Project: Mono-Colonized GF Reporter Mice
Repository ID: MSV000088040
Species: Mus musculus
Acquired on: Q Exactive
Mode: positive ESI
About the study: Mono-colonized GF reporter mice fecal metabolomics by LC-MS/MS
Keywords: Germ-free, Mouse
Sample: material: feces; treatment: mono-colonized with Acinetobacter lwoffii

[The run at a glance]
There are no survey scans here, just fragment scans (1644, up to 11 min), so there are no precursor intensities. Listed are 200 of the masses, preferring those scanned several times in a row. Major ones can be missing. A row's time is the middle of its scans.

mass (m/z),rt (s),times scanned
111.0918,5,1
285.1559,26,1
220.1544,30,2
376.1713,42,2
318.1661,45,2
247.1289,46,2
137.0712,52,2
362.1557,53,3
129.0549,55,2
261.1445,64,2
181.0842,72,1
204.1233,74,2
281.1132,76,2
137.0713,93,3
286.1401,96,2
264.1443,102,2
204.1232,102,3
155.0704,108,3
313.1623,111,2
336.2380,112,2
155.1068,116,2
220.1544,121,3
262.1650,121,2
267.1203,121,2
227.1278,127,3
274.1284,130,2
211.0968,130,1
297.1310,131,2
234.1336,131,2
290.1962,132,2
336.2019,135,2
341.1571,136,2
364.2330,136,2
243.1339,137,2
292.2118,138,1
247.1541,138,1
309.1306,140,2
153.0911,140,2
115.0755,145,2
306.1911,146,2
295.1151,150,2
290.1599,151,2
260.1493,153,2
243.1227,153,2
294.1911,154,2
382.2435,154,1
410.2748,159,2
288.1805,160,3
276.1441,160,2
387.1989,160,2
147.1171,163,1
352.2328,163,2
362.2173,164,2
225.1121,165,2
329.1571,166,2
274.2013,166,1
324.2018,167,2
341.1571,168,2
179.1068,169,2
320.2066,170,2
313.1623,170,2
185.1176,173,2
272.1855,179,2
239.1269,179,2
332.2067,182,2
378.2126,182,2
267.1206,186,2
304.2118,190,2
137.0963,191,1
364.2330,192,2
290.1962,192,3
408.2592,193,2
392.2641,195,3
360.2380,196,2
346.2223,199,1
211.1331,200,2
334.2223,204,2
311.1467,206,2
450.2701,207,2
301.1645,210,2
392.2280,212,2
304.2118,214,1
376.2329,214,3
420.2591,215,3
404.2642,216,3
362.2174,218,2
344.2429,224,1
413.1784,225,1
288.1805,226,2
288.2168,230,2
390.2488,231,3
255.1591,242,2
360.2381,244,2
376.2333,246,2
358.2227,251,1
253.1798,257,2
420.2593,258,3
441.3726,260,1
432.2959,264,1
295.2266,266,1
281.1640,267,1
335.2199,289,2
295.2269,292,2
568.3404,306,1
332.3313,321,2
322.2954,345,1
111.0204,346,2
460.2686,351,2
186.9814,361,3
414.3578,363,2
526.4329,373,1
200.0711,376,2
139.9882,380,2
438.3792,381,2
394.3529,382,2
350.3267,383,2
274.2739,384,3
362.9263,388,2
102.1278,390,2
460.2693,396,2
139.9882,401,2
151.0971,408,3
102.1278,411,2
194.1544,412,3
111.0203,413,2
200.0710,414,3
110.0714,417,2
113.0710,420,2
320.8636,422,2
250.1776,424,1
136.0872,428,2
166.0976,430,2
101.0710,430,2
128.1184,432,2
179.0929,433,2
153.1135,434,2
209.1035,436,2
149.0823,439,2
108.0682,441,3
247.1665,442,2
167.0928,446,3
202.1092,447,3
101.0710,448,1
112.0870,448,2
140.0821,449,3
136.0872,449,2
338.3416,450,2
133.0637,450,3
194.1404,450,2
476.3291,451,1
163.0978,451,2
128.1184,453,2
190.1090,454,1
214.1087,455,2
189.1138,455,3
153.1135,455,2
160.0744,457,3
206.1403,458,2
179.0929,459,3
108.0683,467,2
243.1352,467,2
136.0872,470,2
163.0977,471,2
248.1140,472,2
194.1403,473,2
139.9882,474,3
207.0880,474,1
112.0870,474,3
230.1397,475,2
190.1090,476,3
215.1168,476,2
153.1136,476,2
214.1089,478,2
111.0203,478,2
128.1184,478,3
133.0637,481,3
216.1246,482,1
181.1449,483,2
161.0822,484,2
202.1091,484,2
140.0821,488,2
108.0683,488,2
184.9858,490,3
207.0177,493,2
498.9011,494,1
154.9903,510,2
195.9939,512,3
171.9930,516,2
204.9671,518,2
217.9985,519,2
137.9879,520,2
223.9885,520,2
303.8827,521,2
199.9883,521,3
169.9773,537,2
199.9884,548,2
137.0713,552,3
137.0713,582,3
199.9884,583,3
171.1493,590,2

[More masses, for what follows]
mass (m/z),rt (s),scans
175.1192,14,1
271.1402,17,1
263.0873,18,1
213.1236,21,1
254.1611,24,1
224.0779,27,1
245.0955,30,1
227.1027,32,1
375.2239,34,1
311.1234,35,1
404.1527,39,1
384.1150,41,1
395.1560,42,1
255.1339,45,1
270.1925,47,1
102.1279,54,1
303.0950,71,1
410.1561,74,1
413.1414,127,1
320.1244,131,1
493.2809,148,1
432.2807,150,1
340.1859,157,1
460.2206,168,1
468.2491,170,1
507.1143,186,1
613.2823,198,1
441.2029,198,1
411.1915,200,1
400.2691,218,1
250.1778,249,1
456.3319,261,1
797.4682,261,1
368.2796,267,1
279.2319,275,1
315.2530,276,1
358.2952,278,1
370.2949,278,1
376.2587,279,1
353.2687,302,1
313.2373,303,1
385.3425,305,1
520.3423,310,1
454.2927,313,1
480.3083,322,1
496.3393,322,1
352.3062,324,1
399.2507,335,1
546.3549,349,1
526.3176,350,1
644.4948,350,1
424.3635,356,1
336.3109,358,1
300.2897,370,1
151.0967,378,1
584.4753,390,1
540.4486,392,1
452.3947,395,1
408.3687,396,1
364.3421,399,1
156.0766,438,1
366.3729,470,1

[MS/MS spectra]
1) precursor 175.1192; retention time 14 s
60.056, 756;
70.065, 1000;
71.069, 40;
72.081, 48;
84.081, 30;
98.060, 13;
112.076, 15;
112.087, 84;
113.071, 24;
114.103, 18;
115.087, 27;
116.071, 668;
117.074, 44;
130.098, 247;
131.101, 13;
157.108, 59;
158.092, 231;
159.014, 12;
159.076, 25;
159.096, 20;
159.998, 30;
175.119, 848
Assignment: Putatively Arginine (C6H14N4O2, [M+H]+): C(N)(CCCNC(=N)N)C(=O)O.
Fragment ions:
70.065 C4H8N+ loss of C2H7N3O2
72.081 C4H10N+ loss of C2H5N3O2
112.087 C5H10N3+ loss of CH5NO2
113.071 C5H9N2O+ loss of CH6N2O
114.103 C5H12N3+ loss of CH3NO2
115.087 C5H11N2O+ loss of CH4N2O
116.071 C5H10NO2+ from *CCCC(N)C(=O)O
130.098 C5H12N3O+ loss of CH3NO
157.108 C6H13N4O+ loss of H2O
158.092 C6H12N3O2+ loss of NH3
175.119 C6H15N4O2+ precursor

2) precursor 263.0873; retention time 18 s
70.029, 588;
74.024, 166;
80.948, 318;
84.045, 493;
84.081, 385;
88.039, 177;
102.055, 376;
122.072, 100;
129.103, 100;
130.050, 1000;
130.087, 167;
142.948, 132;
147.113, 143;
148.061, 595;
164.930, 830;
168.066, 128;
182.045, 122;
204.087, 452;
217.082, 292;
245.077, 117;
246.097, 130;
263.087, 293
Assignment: [M+H]+ of C9H14N2O7; a weak lead is beta-Asp-Glu, NC(CC(=O)NC(CCC(=O)O)C(=O)O)C(=O)O or something close to it.
Chance of each structure for C9H14N2O7 [M+H]+:
beta-Asp-Glu, NC(CC(=O)NC(CCC(=O)O)C(=O)O)C(=O)O (0.20)
Asp-Glu, NC(CC(=O)O)C(=O)NC(CCC(=O)O)C(=O)O (0.11)
Glutamylaspartate, NC(CCC(=O)NC(CC(=O)O)C(=O)O)C(=O)O (0.04)
other (0.65)
Fragment ions:
70.029 C3H4NO+ loss of C6H11NO6
74.024 C2H4NO2+ loss of C7H11NO5
84.045 C4H6NO+ loss of C5H9NO6
84.081 C5H10N+ loss of C4H5NO7
88.039 C3H6NO2+ loss of C6H9NO5
102.055 C4H8NO2+ loss of C5H7NO5
129.103 C6H13N2O+ loss of C3H2O6
130.050 C5H8NO3+ loss of C4H7NO4
130.087 C6H12NO2+ loss of C3H3NO5
147.113 C6H15N2O2+ loss of C3O5
148.061 C5H10NO4+ loss of C4H5NO3
168.066 C8H10NO3+ loss of CH5NO4
182.045 C8H8NO4+
204.087 C8H14NO5+ loss of CHNO2
217.082 C8H13N2O5+ loss of CH2O2
245.077 C9H13N2O6+ loss of H2O
263.087 C9H15N2O7+ precursor

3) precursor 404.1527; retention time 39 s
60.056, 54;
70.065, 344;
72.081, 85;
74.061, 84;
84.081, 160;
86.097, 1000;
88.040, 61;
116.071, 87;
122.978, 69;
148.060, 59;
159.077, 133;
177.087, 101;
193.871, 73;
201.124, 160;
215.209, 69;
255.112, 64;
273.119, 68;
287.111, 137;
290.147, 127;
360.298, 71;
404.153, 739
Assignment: [M+Na]+ of C15H27NO10; a weak lead is CC(C)(COC1OC(CO)C(O)C(O)C1O)C(O)C(=O)NCCC(=O)O or something close to it. This ion alone may not settle the call.
Fragment ions:
70.065 C4H8N+
72.081 C4H10N+
74.061 C3H8NO+
84.081 C5H10N+
86.097 C5H12N+
88.040 C3H6NO2+
116.071 C5H10NO2+
148.060 C5H10NO4+
273.119 C9H21O9+ loss of C6H6NNaO
287.111 C11H20NaO7+ loss of C4H7NO3
404.153 C15H27NNaO10+ precursor

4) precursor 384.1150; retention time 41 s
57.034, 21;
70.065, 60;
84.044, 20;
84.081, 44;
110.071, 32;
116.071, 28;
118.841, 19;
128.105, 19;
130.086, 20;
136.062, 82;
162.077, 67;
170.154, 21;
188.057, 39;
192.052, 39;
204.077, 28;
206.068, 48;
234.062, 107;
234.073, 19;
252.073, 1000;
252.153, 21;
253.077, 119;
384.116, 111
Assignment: Putatively S-N6-succinyladenosine (C14H17N5O8, [M+H]+): O=C(O)CC(Nc1ncnc2c1ncn2C1OC(CO)C(O)C1O)C(=O)O.
Fragment ions:
57.034 C3H5O+
136.062 C5H6N5+ protonated adenine
162.077 C7H8N5+
188.057 C8H6N5O+ loss of C6H12O7
192.052 C7H6N5O2+ loss of C7H12O6
206.068 C8H8N5O2+ loss of C6H10O6
234.062 C9H8N5O3+ loss of C5H10O5
252.073 C9H10N5O4+ from *n1cnc2c(NC(CC(=O)O)C(=O)O)ncnc21
384.116 C14H18N5O8+ precursor

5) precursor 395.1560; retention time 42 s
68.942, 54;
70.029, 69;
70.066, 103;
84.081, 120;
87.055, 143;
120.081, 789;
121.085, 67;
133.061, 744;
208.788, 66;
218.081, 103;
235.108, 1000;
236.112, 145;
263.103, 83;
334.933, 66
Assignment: [M+H]+ of C17H22N4O7; a weak lead is Asp-Phe-Asn, NC(=O)CC(NC(=O)C(Cc1ccccc1)NC(=O)C(N)CC(=O)O)C(=O)O or something close to it. Class: Polypeptides.
Fragment ions:
70.029 C3H4NO+
70.066 C4H8N+
84.081 C5H10N+
87.055 C3H7N2O+
120.081 C8H10N+
133.061 C4H9N2O3+
218.081 C12H12NO3+ loss of C5H11N3O4
235.108 C12H15N2O3+ loss of C5H8N2O4
263.103 C13H15N2O4+ loss of C4H8N2O3

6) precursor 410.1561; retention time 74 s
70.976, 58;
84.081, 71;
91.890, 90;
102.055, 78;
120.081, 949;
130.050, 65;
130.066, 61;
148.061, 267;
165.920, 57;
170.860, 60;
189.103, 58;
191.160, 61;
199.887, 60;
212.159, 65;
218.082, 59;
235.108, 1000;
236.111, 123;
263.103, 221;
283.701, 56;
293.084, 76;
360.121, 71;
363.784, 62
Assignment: [M+H]+ of C18H23N3O8; a weak lead is Asp-Phe-Glu, NC(CC(=O)O)C(=O)NC(Cc1ccccc1)C(=O)NC(CCC(=O)O)C(=O)O or something close to it.
Fragment ions:
84.081 C5H10N+
102.055 C4H8NO2+
120.081 C8H10N+
130.050 C5H8NO3+
130.066 C9H8N+
148.061 C5H10NO4+
189.103 C11H13N2O+
218.082 C12H12NO3+ loss of C6H12N2O5
235.108 C12H15N2O3+ loss of C6H9NO5
263.103 C13H15N2O4+ loss of C5H9NO4
360.121 C17H18N3O6+

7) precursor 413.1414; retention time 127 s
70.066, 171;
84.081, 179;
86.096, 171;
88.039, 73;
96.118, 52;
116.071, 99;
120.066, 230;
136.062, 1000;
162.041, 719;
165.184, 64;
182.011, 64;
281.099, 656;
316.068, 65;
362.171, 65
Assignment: Likely N6-Threonylcarbamoyladenosine, CC(O)C(NC(=O)Nc1ncnc2c1ncn2C1OC(CO)C(O)C1O)C(=O)O (C15H20N6O8, [M+H]+).
Chance of each structure for C15H20N6O8 [M+H]+:
N6-Threonylcarbamoyladenosine, CC(O)C(NC(=O)Nc1ncnc2c1ncn2C1OC(CO)C(O)C1O)C(=O)O (0.73)
other (0.27)
Fragment ions:
70.066 C4H8N+
84.081 C5H10N+
86.096 C5H12N+
88.039 C3H6NO2+
116.071 C5H10NO2+
120.066 C4H10NO3+ from *NC(C(=O)O)C(C)O
136.062 C5H6N5+ protonated adenine
162.041 C6H4N5O+
281.099 C10H13N6O4+ from *n1cnc2c(NC(=O)NC(C(=O)O)C(C)O)ncnc21
316.068 C13H10N5O5+

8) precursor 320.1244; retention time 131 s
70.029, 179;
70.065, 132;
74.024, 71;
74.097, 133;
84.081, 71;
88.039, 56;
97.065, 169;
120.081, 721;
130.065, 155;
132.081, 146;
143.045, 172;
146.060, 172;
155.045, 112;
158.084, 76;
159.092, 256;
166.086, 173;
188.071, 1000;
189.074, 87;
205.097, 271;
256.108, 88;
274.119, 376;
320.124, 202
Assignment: [M+H]+ of C15H17N3O5; a weak lead is aspartyltryptophan, NC(CC(=O)O)C(=O)NC(Cc1c[nH]c2ccccc12)C(=O)O or something close to it. Class: Carboxylic acids and derivatives.
Chance of each structure for C15H17N3O5 [M+H]+:
aspartyltryptophan, NC(CC(=O)O)C(=O)NC(Cc1c[nH]c2ccccc12)C(=O)O (0.34)
NC(CC(=O)NC(Cc1c[nH]c2ccccc12)C(=O)O)C(=O)O (0.03)
other (0.63)
Fragment ions:
70.029 C3H4NO+
70.065 C4H8N+
74.024 C2H4NO2+
74.097 C4H12N+
84.081 C5H10N+
88.039 C3H6NO2+
97.065 C6H9O+
120.081 C8H10N+
130.065 C9H8N+ loss of C6H10N2O5
132.081 C9H10N+ loss of C6H8N2O5
143.045 C5H7N2O3+ loss of C10H11NO2
146.060 C9H8NO+ loss of C6H10N2O4
155.045 C6H7N2O3+ loss of C9H11NO2
159.092 C10H11N2+ loss of C5H7NO5
166.086 C9H12NO2+ loss of C6H6N2O3
188.071 C11H10NO2+ loss of C4H8N2O3
205.097 C11H13N2O2+ loss of C4H5NO3
256.108 C14H14N3O2+ loss of CH2O2 + H2O
274.119 C14H16N3O3+ loss of CH2O2
320.124 C15H18N3O5+ precursor

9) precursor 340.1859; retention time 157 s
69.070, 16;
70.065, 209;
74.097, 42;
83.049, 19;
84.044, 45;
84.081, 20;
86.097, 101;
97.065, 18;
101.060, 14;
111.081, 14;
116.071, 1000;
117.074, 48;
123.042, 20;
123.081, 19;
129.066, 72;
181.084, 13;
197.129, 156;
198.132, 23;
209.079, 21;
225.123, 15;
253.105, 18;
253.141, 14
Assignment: [M+H]+ of C16H25N3O5; a weak lead is CCC(C)C(NC(=O)C1CCC(=O)N1)C(=O)N1CCCC1C(=O)O or something close to it.
Fragment ions:
70.065 C4H8N+
74.097 C4H12N+
84.044 C4H6NO+
86.097 C5H12N+
116.071 C5H10NO2+
129.066 C5H9N2O2+
197.129 C10H17N2O2+ loss of C6H9NO3

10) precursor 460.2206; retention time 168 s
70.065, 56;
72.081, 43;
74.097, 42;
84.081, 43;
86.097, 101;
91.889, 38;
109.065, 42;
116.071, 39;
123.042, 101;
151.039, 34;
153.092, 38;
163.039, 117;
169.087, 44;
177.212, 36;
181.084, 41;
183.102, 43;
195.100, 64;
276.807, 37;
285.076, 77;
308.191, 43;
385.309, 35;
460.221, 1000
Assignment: [M+Na]+ of C25H31N3O4; a weak lead is Dicoumaroyl Spermidine, O=C(C=Cc1ccc(O)cc1)NCCCCNCCCNC(=O)C=Cc1ccc(O)cc1 or something close to it. This ion alone may not settle the call.
Fragment ions:
70.065 C4H8N+
72.081 C4H10N+
74.097 C4H12N+
84.081 C5H10N+
86.097 C5H12N+
109.065 C7H9O+
116.071 C5H10NO2+
123.042 C5H8NaO2+
151.039 C8H7O3+
153.092 C9H13O2+
163.039 C9H7O3+
169.087 C9H13O3+
181.084 C8H14NaO3+
183.102 C10H15O3+
195.100 C9H16NaO3+
460.221 C25H31N3NaO4+ precursor

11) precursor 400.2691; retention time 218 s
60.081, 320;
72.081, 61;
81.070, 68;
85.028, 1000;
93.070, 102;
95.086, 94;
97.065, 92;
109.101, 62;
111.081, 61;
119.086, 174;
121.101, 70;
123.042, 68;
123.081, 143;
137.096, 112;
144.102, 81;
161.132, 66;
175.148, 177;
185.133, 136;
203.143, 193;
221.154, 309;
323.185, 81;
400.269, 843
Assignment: acylcarnitine; CAR 14:2;O2; C21H37NO6; [M+H]+.
Fragment ions:
60.081 C3H10N+
72.081 C4H10N+
81.070 C6H9+
85.028 C4H5O2+
93.070 C7H9+
95.086 C7H11+
97.065 C6H9O+
109.101 C8H13+
111.081 C7H11O+
119.086 C9H11+
121.101 C9H13+
137.096 C9H13O+
144.102 C7H14NO2+
161.132 C12H17+
175.148 C13H19+
185.133 C14H17+
203.143 C14H19O+
221.154 C14H21O2+ loss of C7H17NO4
323.185 C18H27O5+
400.269 C21H38NO6+ precursor

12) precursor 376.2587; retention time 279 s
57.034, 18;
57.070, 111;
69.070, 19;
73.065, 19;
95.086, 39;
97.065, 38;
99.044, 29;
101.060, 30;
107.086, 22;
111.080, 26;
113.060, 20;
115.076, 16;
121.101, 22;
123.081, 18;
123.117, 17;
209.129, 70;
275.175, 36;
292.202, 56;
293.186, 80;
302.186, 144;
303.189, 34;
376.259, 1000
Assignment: Tentatively CC(C)(C)C(=O)Nc1cc(NC(=O)C(C)(C)C)cc(NC(=O)C(C)(C)C)c1 (C21H33N3O3, [M+H]+).
Chance of each structure for C21H33N3O3 [M+H]+:
CC(C)(C)C(=O)Nc1cc(NC(=O)C(C)(C)C)cc(NC(=O)C(C)(C)C)c1 (0.57)
CC(C)(C)C(=O)Nc1cccc(NC(=O)C(C)(C)C)c1NC(=O)C(C)(C)C (0.04)
other (0.39)
Fragment ions:
57.034 C3H5O+
57.070 C4H9+
69.070 C5H9+
73.065 C4H9O+
95.086 C7H11+
97.065 C6H9O+
99.044 C5H7O2+
101.060 C5H9O2+
107.086 C8H11+
111.080 C7H11O+
113.060 C6H9O2+
115.076 C6H11O2+
121.101 C9H13+
123.117 C9H15+
209.129 C11H17N2O2+ loss of C10H17NO
275.175 C16H23N2O2+ loss of C5H11NO
292.202 C16H26N3O2+ loss of C5H8O
293.186 C16H25N2O3+ loss of C5H9N
302.186 C17H24N3O2+ loss of C4H10O
376.259 C21H34N3O3+ precursor

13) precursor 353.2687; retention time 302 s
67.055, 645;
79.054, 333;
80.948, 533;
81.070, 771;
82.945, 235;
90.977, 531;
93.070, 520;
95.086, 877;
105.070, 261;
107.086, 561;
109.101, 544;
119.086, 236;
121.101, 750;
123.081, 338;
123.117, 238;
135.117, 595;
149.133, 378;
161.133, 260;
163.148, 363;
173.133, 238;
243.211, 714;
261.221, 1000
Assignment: Tentatively the lipid MG 18:3 (C21H36O4, [M+H]+).
Fragment ions:
67.055 C5H7+
79.054 C6H7+
81.070 C6H9+
93.070 C7H9+
95.086 C7H11+
105.070 C8H9+
107.086 C8H11+
109.101 C8H13+
119.086 C9H11+
121.101 C9H13+
123.117 C9H15+
135.117 C10H15+
149.133 C11H17+
161.133 C12H17+ loss of C9H20O4
163.148 C12H19+ loss of C9H18O4
173.133 C13H17+
243.211 C18H27+
261.221 C18H29O+ loss of C3H8O3

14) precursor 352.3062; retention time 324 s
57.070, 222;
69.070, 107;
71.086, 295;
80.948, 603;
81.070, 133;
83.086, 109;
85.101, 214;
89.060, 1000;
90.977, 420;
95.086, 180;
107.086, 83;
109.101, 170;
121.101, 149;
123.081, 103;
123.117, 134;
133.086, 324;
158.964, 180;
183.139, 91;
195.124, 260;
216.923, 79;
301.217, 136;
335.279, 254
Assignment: [M+NH4]+ of C18H38O5; a weak lead is 2-[2-[2-(2-decoxyethoxy)ethoxy]ethoxy]ethanol, CCCCCCCCCCOCCOCCOCCOCCO or something close to it.
Fragment ions:
57.070 C4H9+
69.070 C5H9+
71.086 C5H11+
81.070 C6H9+
83.086 C6H11+
85.101 C6H13+
95.086 C7H11+
107.086 C8H11+
109.101 C8H13+
121.101 C9H13+
123.117 C9H15+
183.139 C11H19O2+
195.124 C8H19O5+ loss of C10H23N
335.279 C18H39O5+ loss of NH3

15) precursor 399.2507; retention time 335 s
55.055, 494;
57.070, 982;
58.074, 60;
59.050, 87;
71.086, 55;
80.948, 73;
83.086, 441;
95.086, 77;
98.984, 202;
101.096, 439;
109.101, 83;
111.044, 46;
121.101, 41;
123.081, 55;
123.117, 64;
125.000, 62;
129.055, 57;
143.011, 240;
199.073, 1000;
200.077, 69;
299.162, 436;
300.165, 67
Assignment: Best structure, with high confidence: Tri(butoxyethyl)phosphate, CCCCOCCOP(=O)(OCCOCCCC)OCCOCCCC (C18H39O7P, [M+H]+).
Chance of each structure for C18H39O7P [M+H]+:
Tri(butoxyethyl)phosphate, CCCCOCCOP(=O)(OCCOCCCC)OCCOCCCC (0.94)
other (0.06)
Fragment ions:
55.055 C4H7+
57.070 C4H9+ from *CCCC
59.050 C3H7O+
71.086 C5H11+
83.086 C6H11+
95.086 C7H11+
98.984 H4O4P+
101.096 C6H13O+ from *CCOCCCC
109.101 C8H13+
111.044 C6H7O2+
121.101 C9H13+
123.117 C9H15+
125.000 C2H6O4P+
129.055 C6H9O3+
143.011 C2H8O5P+
199.073 C6H16O5P+
299.162 C12H28O6P+ from *OP(=O)(OCCOCCCC)OCCOCCCC

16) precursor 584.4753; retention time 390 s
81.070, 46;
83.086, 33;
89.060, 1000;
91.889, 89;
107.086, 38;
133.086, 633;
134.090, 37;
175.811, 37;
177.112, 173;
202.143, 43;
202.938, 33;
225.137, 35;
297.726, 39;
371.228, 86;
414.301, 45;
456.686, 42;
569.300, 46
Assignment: [M+NH4]+ of C30H62O9; a weak lead is CCCCCCCCCCCCCCOCCOCCOCCOCCOCCOCCOCCOCCO or something close to it.
Fragment ions:
81.070 C6H9+
89.060 C4H9O2+
133.086 C6H13O3+
177.112 C8H17O4+
202.143 C10H20NO3+
371.228 C16H35O9+

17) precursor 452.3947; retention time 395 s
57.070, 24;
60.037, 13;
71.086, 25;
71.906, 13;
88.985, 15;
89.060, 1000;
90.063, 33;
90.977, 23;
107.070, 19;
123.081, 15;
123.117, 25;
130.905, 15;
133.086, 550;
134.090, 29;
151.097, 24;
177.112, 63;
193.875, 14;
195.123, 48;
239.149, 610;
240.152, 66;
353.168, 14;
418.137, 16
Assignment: Likely CCCCCCCCCCCCCCOCCOCCOCCOCCOCCO or a close isomer (C24H50O6, [M+NH4]+).
Fragment ions:
195.123 C8H19O5+
239.149 C10H23O6+

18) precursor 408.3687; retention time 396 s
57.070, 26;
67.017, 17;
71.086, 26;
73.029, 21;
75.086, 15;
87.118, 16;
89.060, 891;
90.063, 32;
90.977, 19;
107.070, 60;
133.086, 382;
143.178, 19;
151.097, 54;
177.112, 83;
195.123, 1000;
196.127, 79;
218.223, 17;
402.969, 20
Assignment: [M+NH4]+ of C22H46O5; a weak lead is 2-[2-[2-(2-tetradecoxyethoxy)ethoxy]ethoxy]ethanol, CCCCCCCCCCCCCCOCCOCCOCCOCCO or something close to it.
Fragment ions:
107.070 C4H11O3+
151.097 C6H15O4+
195.123 C8H19O5+

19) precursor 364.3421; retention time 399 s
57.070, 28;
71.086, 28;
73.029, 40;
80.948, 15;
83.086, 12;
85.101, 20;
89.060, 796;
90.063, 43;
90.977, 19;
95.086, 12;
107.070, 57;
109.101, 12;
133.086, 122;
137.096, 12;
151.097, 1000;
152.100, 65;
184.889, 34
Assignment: [M+NH4]+ of C20H42O4; a weak lead is 2-[2-(2-tetradecoxyethoxy)ethoxy]ethanol, CCCCCCCCCCCCCCOCCOCCOCCO or something close to it. Class: Organooxygen compounds.
Fragment ions:
73.029 C3H5O2+
107.070 C4H11O3+
151.097 C6H15O4+

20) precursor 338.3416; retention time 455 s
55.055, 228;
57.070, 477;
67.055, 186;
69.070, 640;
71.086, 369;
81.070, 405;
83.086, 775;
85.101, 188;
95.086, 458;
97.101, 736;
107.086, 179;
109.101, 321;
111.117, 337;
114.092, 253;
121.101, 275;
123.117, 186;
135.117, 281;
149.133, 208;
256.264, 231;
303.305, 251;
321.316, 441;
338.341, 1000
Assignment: [M+H]+ of FA 22:1 amide, C22H43NO; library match, given at the level the spectrum supports. Double-bond position and branching are not determined.
Fragment ions:
55.055 C4H7+
57.070 C4H9+
67.055 C5H7+
69.070 C5H9+
71.086 C5H11+
81.070 C6H9+
83.086 C6H11+
85.101 C6H13+
95.086 C7H11+
97.101 C7H13+
107.086 C8H11+
109.101 C8H13+
111.117 C8H15+
114.092 C6H12NO+
121.101 C9H13+
123.117 C9H15+
135.117 C10H15+
149.133 C11H17+
303.305 C22H39+ loss of H2O + NH3
321.316 C22H41O+ loss of NH3
338.341 C22H44NO+ precursor

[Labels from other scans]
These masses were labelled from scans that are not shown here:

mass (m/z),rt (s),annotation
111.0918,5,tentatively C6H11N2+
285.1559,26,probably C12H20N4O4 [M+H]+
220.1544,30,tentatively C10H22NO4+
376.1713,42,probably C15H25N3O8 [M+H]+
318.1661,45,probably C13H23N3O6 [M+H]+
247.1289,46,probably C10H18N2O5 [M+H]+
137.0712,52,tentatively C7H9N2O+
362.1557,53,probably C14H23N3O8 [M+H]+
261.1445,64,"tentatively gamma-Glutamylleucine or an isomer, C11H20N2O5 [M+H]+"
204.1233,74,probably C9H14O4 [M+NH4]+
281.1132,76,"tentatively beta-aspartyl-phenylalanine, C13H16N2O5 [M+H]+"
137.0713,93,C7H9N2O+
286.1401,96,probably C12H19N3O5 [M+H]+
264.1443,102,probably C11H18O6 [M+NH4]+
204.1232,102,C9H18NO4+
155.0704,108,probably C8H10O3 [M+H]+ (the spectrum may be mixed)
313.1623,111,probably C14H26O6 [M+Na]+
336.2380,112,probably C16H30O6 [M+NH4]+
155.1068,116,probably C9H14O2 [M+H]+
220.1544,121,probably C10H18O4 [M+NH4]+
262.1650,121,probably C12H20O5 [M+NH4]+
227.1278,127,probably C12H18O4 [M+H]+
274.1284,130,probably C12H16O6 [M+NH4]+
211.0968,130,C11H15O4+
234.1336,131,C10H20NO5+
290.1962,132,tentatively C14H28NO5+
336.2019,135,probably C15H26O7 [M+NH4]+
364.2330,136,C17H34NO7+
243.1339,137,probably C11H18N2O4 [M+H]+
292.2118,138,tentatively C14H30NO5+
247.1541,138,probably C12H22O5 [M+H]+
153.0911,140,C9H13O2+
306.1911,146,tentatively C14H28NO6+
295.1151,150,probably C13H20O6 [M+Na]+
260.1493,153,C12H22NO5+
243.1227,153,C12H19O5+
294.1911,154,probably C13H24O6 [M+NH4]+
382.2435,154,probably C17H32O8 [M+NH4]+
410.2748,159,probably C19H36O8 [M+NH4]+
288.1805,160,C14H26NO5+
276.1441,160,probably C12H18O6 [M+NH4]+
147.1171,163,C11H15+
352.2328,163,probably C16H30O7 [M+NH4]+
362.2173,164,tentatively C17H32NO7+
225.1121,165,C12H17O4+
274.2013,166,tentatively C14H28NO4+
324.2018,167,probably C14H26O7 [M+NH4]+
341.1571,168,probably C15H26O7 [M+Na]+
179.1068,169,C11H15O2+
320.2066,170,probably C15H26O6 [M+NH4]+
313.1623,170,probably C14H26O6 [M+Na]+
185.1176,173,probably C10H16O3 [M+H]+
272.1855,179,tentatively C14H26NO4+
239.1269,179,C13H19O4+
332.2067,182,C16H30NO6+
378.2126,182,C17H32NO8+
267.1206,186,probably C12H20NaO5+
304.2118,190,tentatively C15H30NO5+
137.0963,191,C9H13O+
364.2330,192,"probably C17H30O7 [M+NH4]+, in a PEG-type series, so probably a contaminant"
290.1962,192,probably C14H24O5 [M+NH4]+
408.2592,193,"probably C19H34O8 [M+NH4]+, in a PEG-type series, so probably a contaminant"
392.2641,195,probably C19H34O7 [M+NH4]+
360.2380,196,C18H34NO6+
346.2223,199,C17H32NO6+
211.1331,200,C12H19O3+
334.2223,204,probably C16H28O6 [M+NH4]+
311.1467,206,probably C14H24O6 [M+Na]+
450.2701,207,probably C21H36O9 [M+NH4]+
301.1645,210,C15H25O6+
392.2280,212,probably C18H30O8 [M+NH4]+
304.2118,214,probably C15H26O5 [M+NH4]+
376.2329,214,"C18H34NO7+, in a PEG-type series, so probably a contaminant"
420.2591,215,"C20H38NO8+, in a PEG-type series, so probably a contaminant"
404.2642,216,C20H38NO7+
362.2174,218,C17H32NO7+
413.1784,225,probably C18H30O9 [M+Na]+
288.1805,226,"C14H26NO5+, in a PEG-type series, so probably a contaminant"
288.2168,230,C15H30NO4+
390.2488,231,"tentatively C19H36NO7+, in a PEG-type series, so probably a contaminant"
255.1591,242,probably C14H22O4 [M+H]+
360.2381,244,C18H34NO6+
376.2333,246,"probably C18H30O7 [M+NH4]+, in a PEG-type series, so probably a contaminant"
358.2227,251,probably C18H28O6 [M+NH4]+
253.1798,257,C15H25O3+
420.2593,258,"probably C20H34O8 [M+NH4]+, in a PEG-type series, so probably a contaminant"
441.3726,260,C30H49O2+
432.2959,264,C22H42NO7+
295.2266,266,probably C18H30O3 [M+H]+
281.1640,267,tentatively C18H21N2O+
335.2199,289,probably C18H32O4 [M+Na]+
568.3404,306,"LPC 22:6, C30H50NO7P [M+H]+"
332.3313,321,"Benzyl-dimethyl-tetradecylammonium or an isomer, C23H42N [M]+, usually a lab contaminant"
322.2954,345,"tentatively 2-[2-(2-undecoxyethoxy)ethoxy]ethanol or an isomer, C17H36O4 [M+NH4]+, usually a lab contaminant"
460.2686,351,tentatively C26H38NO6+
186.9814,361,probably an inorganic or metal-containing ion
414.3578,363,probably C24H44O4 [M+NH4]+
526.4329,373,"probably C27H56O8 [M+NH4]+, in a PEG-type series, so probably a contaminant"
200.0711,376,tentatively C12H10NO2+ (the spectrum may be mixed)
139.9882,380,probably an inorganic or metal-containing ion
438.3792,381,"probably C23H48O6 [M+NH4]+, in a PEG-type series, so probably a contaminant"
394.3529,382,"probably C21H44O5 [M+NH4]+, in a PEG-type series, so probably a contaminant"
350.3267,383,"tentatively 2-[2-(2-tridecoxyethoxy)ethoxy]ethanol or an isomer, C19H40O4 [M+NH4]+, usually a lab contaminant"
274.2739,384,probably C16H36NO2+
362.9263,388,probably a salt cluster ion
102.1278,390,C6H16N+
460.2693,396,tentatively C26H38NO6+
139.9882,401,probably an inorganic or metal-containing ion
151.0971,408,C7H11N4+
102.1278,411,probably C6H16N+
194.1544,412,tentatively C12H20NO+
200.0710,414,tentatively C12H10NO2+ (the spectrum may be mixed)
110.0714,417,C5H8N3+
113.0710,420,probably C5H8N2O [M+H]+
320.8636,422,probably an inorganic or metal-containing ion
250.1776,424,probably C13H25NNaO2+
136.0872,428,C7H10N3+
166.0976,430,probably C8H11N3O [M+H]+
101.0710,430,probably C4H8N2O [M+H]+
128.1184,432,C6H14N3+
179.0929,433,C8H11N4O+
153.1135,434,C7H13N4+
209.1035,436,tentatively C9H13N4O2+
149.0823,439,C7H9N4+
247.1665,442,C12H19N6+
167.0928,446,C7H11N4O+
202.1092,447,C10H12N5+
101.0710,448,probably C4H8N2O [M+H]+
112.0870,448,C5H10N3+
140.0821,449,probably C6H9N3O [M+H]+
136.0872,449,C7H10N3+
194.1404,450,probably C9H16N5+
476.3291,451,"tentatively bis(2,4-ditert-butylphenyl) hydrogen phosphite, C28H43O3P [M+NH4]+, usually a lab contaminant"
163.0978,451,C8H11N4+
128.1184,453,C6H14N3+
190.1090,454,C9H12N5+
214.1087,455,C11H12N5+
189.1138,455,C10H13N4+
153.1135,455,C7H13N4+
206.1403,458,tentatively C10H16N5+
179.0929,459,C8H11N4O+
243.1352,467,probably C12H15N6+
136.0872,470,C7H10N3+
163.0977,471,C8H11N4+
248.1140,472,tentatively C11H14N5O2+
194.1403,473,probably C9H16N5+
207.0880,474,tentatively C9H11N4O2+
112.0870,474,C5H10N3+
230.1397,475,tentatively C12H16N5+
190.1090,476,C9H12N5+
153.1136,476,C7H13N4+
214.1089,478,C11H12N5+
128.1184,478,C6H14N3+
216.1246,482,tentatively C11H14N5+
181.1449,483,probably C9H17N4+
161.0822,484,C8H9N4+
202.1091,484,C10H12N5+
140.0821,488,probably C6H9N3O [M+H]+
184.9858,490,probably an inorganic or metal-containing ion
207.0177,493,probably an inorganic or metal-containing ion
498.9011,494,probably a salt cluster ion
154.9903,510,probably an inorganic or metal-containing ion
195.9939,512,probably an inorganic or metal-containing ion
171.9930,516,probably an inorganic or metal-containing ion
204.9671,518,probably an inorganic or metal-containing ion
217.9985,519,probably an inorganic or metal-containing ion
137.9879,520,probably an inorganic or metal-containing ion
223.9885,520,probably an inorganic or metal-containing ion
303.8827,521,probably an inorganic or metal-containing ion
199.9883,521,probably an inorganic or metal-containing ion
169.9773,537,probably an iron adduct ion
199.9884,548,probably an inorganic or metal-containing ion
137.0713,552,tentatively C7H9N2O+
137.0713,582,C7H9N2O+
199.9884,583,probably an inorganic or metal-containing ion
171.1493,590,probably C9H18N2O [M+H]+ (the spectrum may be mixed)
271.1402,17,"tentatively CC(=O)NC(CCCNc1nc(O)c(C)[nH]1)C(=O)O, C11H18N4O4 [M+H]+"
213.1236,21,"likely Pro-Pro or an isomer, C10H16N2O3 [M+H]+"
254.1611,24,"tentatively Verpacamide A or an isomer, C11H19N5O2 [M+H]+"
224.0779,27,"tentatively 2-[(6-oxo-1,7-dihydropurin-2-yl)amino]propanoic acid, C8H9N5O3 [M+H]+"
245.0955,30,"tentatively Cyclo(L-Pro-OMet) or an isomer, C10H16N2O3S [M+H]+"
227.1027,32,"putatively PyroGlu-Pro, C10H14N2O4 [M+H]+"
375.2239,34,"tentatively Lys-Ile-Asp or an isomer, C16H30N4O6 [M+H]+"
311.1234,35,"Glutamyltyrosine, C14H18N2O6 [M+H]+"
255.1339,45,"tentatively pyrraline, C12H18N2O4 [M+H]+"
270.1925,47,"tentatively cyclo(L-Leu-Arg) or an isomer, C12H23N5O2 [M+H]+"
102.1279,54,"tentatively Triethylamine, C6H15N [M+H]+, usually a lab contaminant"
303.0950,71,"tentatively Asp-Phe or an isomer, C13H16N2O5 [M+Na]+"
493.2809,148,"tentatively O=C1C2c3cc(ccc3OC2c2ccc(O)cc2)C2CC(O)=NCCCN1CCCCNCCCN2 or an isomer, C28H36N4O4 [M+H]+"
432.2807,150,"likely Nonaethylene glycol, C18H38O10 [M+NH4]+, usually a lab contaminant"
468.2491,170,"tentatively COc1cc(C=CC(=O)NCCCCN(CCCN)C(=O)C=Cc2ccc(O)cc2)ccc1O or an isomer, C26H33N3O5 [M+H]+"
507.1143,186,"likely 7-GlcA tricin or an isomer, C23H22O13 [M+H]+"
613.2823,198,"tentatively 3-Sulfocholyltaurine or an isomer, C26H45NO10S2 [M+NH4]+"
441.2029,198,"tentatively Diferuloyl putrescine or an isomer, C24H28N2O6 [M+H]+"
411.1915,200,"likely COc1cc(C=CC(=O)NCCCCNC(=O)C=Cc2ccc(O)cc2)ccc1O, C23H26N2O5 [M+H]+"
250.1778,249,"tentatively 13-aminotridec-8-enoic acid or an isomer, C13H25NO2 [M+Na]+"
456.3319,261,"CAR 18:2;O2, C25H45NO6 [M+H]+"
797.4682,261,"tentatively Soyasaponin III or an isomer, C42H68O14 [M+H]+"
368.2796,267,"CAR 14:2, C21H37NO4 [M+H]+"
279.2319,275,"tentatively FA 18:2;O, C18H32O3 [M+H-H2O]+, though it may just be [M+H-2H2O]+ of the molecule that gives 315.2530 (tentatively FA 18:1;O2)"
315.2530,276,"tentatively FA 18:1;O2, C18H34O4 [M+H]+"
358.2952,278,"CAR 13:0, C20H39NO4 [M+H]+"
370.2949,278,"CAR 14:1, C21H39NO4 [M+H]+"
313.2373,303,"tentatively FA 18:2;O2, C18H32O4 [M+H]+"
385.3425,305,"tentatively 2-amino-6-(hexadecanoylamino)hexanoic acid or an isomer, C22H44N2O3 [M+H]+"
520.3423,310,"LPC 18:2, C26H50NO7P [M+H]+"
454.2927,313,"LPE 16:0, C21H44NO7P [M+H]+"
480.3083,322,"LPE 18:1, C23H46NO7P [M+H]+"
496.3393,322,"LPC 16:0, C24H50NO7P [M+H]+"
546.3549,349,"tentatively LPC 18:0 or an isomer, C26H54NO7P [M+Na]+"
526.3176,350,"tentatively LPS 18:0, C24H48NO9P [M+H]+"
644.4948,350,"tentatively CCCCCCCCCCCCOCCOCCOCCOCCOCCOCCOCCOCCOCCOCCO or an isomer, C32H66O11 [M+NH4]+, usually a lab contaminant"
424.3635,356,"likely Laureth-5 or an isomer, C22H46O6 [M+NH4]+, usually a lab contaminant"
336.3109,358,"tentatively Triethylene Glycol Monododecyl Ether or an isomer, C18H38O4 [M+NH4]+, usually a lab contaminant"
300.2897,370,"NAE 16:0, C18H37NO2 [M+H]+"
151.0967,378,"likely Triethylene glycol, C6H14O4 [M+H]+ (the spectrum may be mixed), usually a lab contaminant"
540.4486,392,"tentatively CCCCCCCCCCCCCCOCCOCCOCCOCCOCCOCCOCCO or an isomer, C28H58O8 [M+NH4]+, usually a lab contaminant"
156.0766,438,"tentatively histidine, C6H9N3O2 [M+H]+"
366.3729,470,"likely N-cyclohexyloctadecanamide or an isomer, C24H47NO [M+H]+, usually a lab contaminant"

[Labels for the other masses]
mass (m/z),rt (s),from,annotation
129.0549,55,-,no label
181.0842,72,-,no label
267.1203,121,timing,probably [M+Na]+ of the molecule that gives 262.1650 (C12H20O5)
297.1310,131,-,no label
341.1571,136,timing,probably [M+Na]+ of the molecule that gives 336.2019 (C15H26O7)
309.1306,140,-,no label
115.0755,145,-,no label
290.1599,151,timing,probably [M+NH4]+ of the molecule that gives 295.1151 (C13H20O6)
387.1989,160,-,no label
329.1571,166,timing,probably [M+Na]+ of the molecule that gives 324.2018 (C14H26O7)
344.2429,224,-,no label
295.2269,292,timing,probably [M+H-H2O]+ of the molecule that gives 335.2199 (C18H32O4)
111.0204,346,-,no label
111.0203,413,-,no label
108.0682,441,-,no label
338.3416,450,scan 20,"putatively FA 22:1 amide, C22H43NO [M+H]+, usually a lab contaminant"
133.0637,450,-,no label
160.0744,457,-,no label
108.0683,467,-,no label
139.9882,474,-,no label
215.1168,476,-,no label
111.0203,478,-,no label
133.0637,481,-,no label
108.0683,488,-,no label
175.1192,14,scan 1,"putatively Arginine, C6H14N4O2 [M+H]+"
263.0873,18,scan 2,"tentatively beta-Asp-Glu or an isomer, C9H14N2O7 [M+H]+"
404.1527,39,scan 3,"tentatively CC(C)(COC1OC(CO)C(O)C(O)C1O)C(O)C(=O)NCCC(=O)O or an isomer, C15H27NO10 [M+Na]+"
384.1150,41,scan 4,"putatively S-N6-succinyladenosine, C14H17N5O8 [M+H]+"
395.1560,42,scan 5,"tentatively Asp-Phe-Asn or an isomer, C17H22N4O7 [M+H]+"
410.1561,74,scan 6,"tentatively Asp-Phe-Glu or an isomer, C18H23N3O8 [M+H]+"
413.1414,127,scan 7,"likely N6-Threonylcarbamoyladenosine, C15H20N6O8 [M+H]+"
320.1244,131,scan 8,"tentatively aspartyltryptophan or an isomer, C15H17N3O5 [M+H]+"
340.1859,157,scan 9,"tentatively CCC(C)C(NC(=O)C1CCC(=O)N1)C(=O)N1CCCC1C(=O)O or an isomer, C16H25N3O5 [M+H]+"
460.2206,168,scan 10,"tentatively Dicoumaroyl Spermidine or an isomer, C25H31N3O4 [M+Na]+"
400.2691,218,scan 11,"CAR 14:2;O2, C21H37NO6 [M+H]+"
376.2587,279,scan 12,"tentatively CC(C)(C)C(=O)Nc1cc(NC(=O)C(C)(C)C)cc(NC(=O)C(C)(C)C)c1, C21H33N3O3 [M+H]+, usually a lab contaminant"
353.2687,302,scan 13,"tentatively MG 18:3, C21H36O4 [M+H]+"
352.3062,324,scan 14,"tentatively 2-[2-[2-(2-decoxyethoxy)ethoxy]ethoxy]ethanol or an isomer, C18H38O5 [M+NH4]+, usually a lab contaminant"
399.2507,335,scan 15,"Tri(butoxyethyl)phosphate, C18H39O7P [M+H]+, usually a lab contaminant"
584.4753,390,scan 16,"tentatively CCCCCCCCCCCCCCOCCOCCOCCOCCOCCOCCOCCOCCO or an isomer, C30H62O9 [M+NH4]+, usually a lab contaminant"
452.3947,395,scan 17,"likely CCCCCCCCCCCCCCOCCOCCOCCOCCOCCO or an isomer, C24H50O6 [M+NH4]+, usually a lab contaminant"
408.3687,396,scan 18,"tentatively 2-[2-[2-(2-tetradecoxyethoxy)ethoxy]ethoxy]ethanol or an isomer, C22H46O5 [M+NH4]+, usually a lab contaminant"
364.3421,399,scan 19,"tentatively 2-[2-(2-tetradecoxyethoxy)ethoxy]ethanol or an isomer, C20H42O4 [M+NH4]+, usually a lab contaminant"

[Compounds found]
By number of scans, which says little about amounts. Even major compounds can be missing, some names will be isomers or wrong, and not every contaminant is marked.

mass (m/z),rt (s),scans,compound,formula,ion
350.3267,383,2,"tentatively 2-[2-(2-tridecoxyethoxy)ethoxy]ethanol or an isomer, usually a lab contaminant",C19H40O4,[M+NH4]+
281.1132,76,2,tentatively beta-aspartyl-phenylalanine,C13H16N2O5,[M+H]+
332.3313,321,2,"Benzyl-dimethyl-tetradecylammonium or an isomer, usually a lab contaminant",C23H42N,[M]+
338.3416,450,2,"putatively FA 22:1 amide, usually a lab contaminant",C22H43NO,[M+H]+
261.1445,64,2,tentatively gamma-Glutamylleucine or an isomer,C11H20N2O5,[M+H]+
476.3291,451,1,"tentatively bis(2,4-ditert-butylphenyl) hydrogen phosphite, usually a lab contaminant",C28H43O3P,[M+NH4]+
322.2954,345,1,"tentatively 2-[2-(2-undecoxyethoxy)ethoxy]ethanol or an isomer, usually a lab contaminant",C17H36O4,[M+NH4]+
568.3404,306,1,LPC 22:6,C30H50NO7P,[M+H]+
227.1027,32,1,putatively PyroGlu-Pro,C10H14N2O4,[M+H]+
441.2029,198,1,tentatively Diferuloyl putrescine or an isomer,C24H28N2O6,[M+H]+
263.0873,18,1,tentatively beta-Asp-Glu or an isomer,C9H14N2O7,[M+H]+
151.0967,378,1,"likely Triethylene glycol (the spectrum may be mixed), usually a lab contaminant",C6H14O4,[M+H]+
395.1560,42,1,tentatively Asp-Phe-Asn or an isomer,C17H22N4O7,[M+H]+
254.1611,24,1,tentatively Verpacamide A or an isomer,C11H19N5O2,[M+H]+
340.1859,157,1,tentatively CCC(C)C(NC(=O)C1CCC(=O)N1)C(=O)N1CCCC1C(=O)O or an isomer,C16H25N3O5,[M+H]+
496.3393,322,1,LPC 16:0,C24H50NO7P,[M+H]+
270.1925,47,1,tentatively cyclo(L-Leu-Arg) or an isomer,C12H23N5O2,[M+H]+
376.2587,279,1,"tentatively CC(C)(C)C(=O)Nc1cc(NC(=O)C(C)(C)C)cc(NC(=O)C(C)(C)C)c1, usually a lab contaminant",C21H33N3O3,[M+H]+
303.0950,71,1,tentatively Asp-Phe or an isomer,C13H16N2O5,[M+Na]+
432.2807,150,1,"likely Nonaethylene glycol, usually a lab contaminant",C18H38O10,[M+NH4]+
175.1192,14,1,putatively Arginine,C6H14N4O2,[M+H]+
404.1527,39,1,tentatively CC(C)(COC1OC(CO)C(O)C(O)C1O)C(O)C(=O)NCCC(=O)O or an isomer,C15H27NO10,[M+Na]+
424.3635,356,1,"likely Laureth-5 or an isomer, usually a lab contaminant",C22H46O6,[M+NH4]+
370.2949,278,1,CAR 14:1,C21H39NO4,[M+H]+
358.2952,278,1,CAR 13:0,C20H39NO4,[M+H]+
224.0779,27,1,"tentatively 2-[(6-oxo-1,7-dihydropurin-2-yl)amino]propanoic acid",C8H9N5O3,[M+H]+
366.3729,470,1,"likely N-cyclohexyloctadecanamide or an isomer, usually a lab contaminant",C24H47NO,[M+H]+
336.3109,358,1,"tentatively Triethylene Glycol Monododecyl Ether or an isomer, usually a lab contaminant",C18H38O4,[M+NH4]+
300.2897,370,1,NAE 16:0,C18H37NO2,[M+H]+
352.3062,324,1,"tentatively 2-[2-[2-(2-decoxyethoxy)ethoxy]ethoxy]ethanol or an isomer, usually a lab contaminant",C18H38O5,[M+NH4]+
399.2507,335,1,"Tri(butoxyethyl)phosphate, usually a lab contaminant",C18H39O7P,[M+H]+
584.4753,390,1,"tentatively CCCCCCCCCCCCCCOCCOCCOCCOCCOCCOCCOCCOCCO or an isomer, usually a lab contaminant",C30H62O9,[M+NH4]+
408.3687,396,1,"tentatively 2-[2-[2-(2-tetradecoxyethoxy)ethoxy]ethoxy]ethanol or an isomer, usually a lab contaminant",C22H46O5,[M+NH4]+
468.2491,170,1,tentatively COc1cc(C=CC(=O)NCCCCN(CCCN)C(=O)C=Cc2ccc(O)cc2)ccc1O or an isomer,C26H33N3O5,[M+H]+
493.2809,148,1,tentatively O=C1C2c3cc(ccc3OC2c2ccc(O)cc2)C2CC(O)=NCCCN1CCCCNCCCN2 or an isomer,C28H36N4O4,[M+H]+
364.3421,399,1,"tentatively 2-[2-(2-tetradecoxyethoxy)ethoxy]ethanol or an isomer, usually a lab contaminant",C20H42O4,[M+NH4]+
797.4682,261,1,tentatively Soyasaponin III or an isomer,C42H68O14,[M+H]+
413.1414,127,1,likely N6-Threonylcarbamoyladenosine,C15H20N6O8,[M+H]+
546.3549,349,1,tentatively LPC 18:0 or an isomer,C26H54NO7P,[M+Na]+
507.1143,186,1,likely 7-GlcA tricin or an isomer,C23H22O13,[M+H]+
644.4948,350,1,"tentatively CCCCCCCCCCCCOCCOCCOCCOCCOCCOCCOCCOCCOCCOCCO or an isomer, usually a lab contaminant",C32H66O11,[M+NH4]+
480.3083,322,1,LPE 18:1,C23H46NO7P,[M+H]+
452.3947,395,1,"likely CCCCCCCCCCCCCCOCCOCCOCCOCCOCCO or an isomer, usually a lab contaminant",C24H50O6,[M+NH4]+
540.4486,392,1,"tentatively CCCCCCCCCCCCCCOCCOCCOCCOCCOCCOCCOCCO or an isomer, usually a lab contaminant",C28H58O8,[M+NH4]+
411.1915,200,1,likely COc1cc(C=CC(=O)NCCCCNC(=O)C=Cc2ccc(O)cc2)ccc1O,C23H26N2O5,[M+H]+
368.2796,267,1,CAR 14:2,C21H37NO4,[M+H]+
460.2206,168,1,tentatively Dicoumaroyl Spermidine or an isomer,C25H31N3O4,[M+Na]+
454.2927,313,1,LPE 16:0,C21H44NO7P,[M+H]+
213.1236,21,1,likely Pro-Pro or an isomer,C10H16N2O3,[M+H]+
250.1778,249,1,tentatively 13-aminotridec-8-enoic acid or an isomer,C13H25NO2,[M+Na]+
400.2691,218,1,CAR 14:2;O2,C21H37NO6,[M+H]+
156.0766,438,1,tentatively histidine,C6H9N3O2,[M+H]+
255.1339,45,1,tentatively pyrraline,C12H18N2O4,[M+H]+
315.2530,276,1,tentatively FA 18:1;O2,C18H34O4,[M+H]+
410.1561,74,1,tentatively Asp-Phe-Glu or an isomer,C18H23N3O8,[M+H]+
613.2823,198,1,tentatively 3-Sulfocholyltaurine or an isomer,C26H45NO10S2,[M+NH4]+
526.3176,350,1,tentatively LPS 18:0,C24H48NO9P,[M+H]+
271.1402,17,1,tentatively CC(=O)NC(CCCNc1nc(O)c(C)[nH]1)C(=O)O,C11H18N4O4,[M+H]+
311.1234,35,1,Glutamyltyrosine,C14H18N2O6,[M+H]+
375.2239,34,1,tentatively Lys-Ile-Asp or an isomer,C16H30N4O6,[M+H]+
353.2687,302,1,tentatively MG 18:3,C21H36O4,[M+H]+
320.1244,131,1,tentatively aspartyltryptophan or an isomer,C15H17N3O5,[M+H]+
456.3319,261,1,CAR 18:2;O2,C25H45NO6,[M+H]+
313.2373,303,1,tentatively FA 18:2;O2,C18H32O4,[M+H]+
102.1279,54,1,"tentatively Triethylamine, usually a lab contaminant",C6H15N,[M+H]+
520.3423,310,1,LPC 18:2,C26H50NO7P,[M+H]+
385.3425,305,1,tentatively 2-amino-6-(hexadecanoylamino)hexanoic acid or an isomer,C22H44N2O3,[M+H]+
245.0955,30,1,tentatively Cyclo(L-Pro-OMet) or an isomer,C10H16N2O3S,[M+H]+
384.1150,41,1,putatively S-N6-succinyladenosine,C14H17N5O8,[M+H]+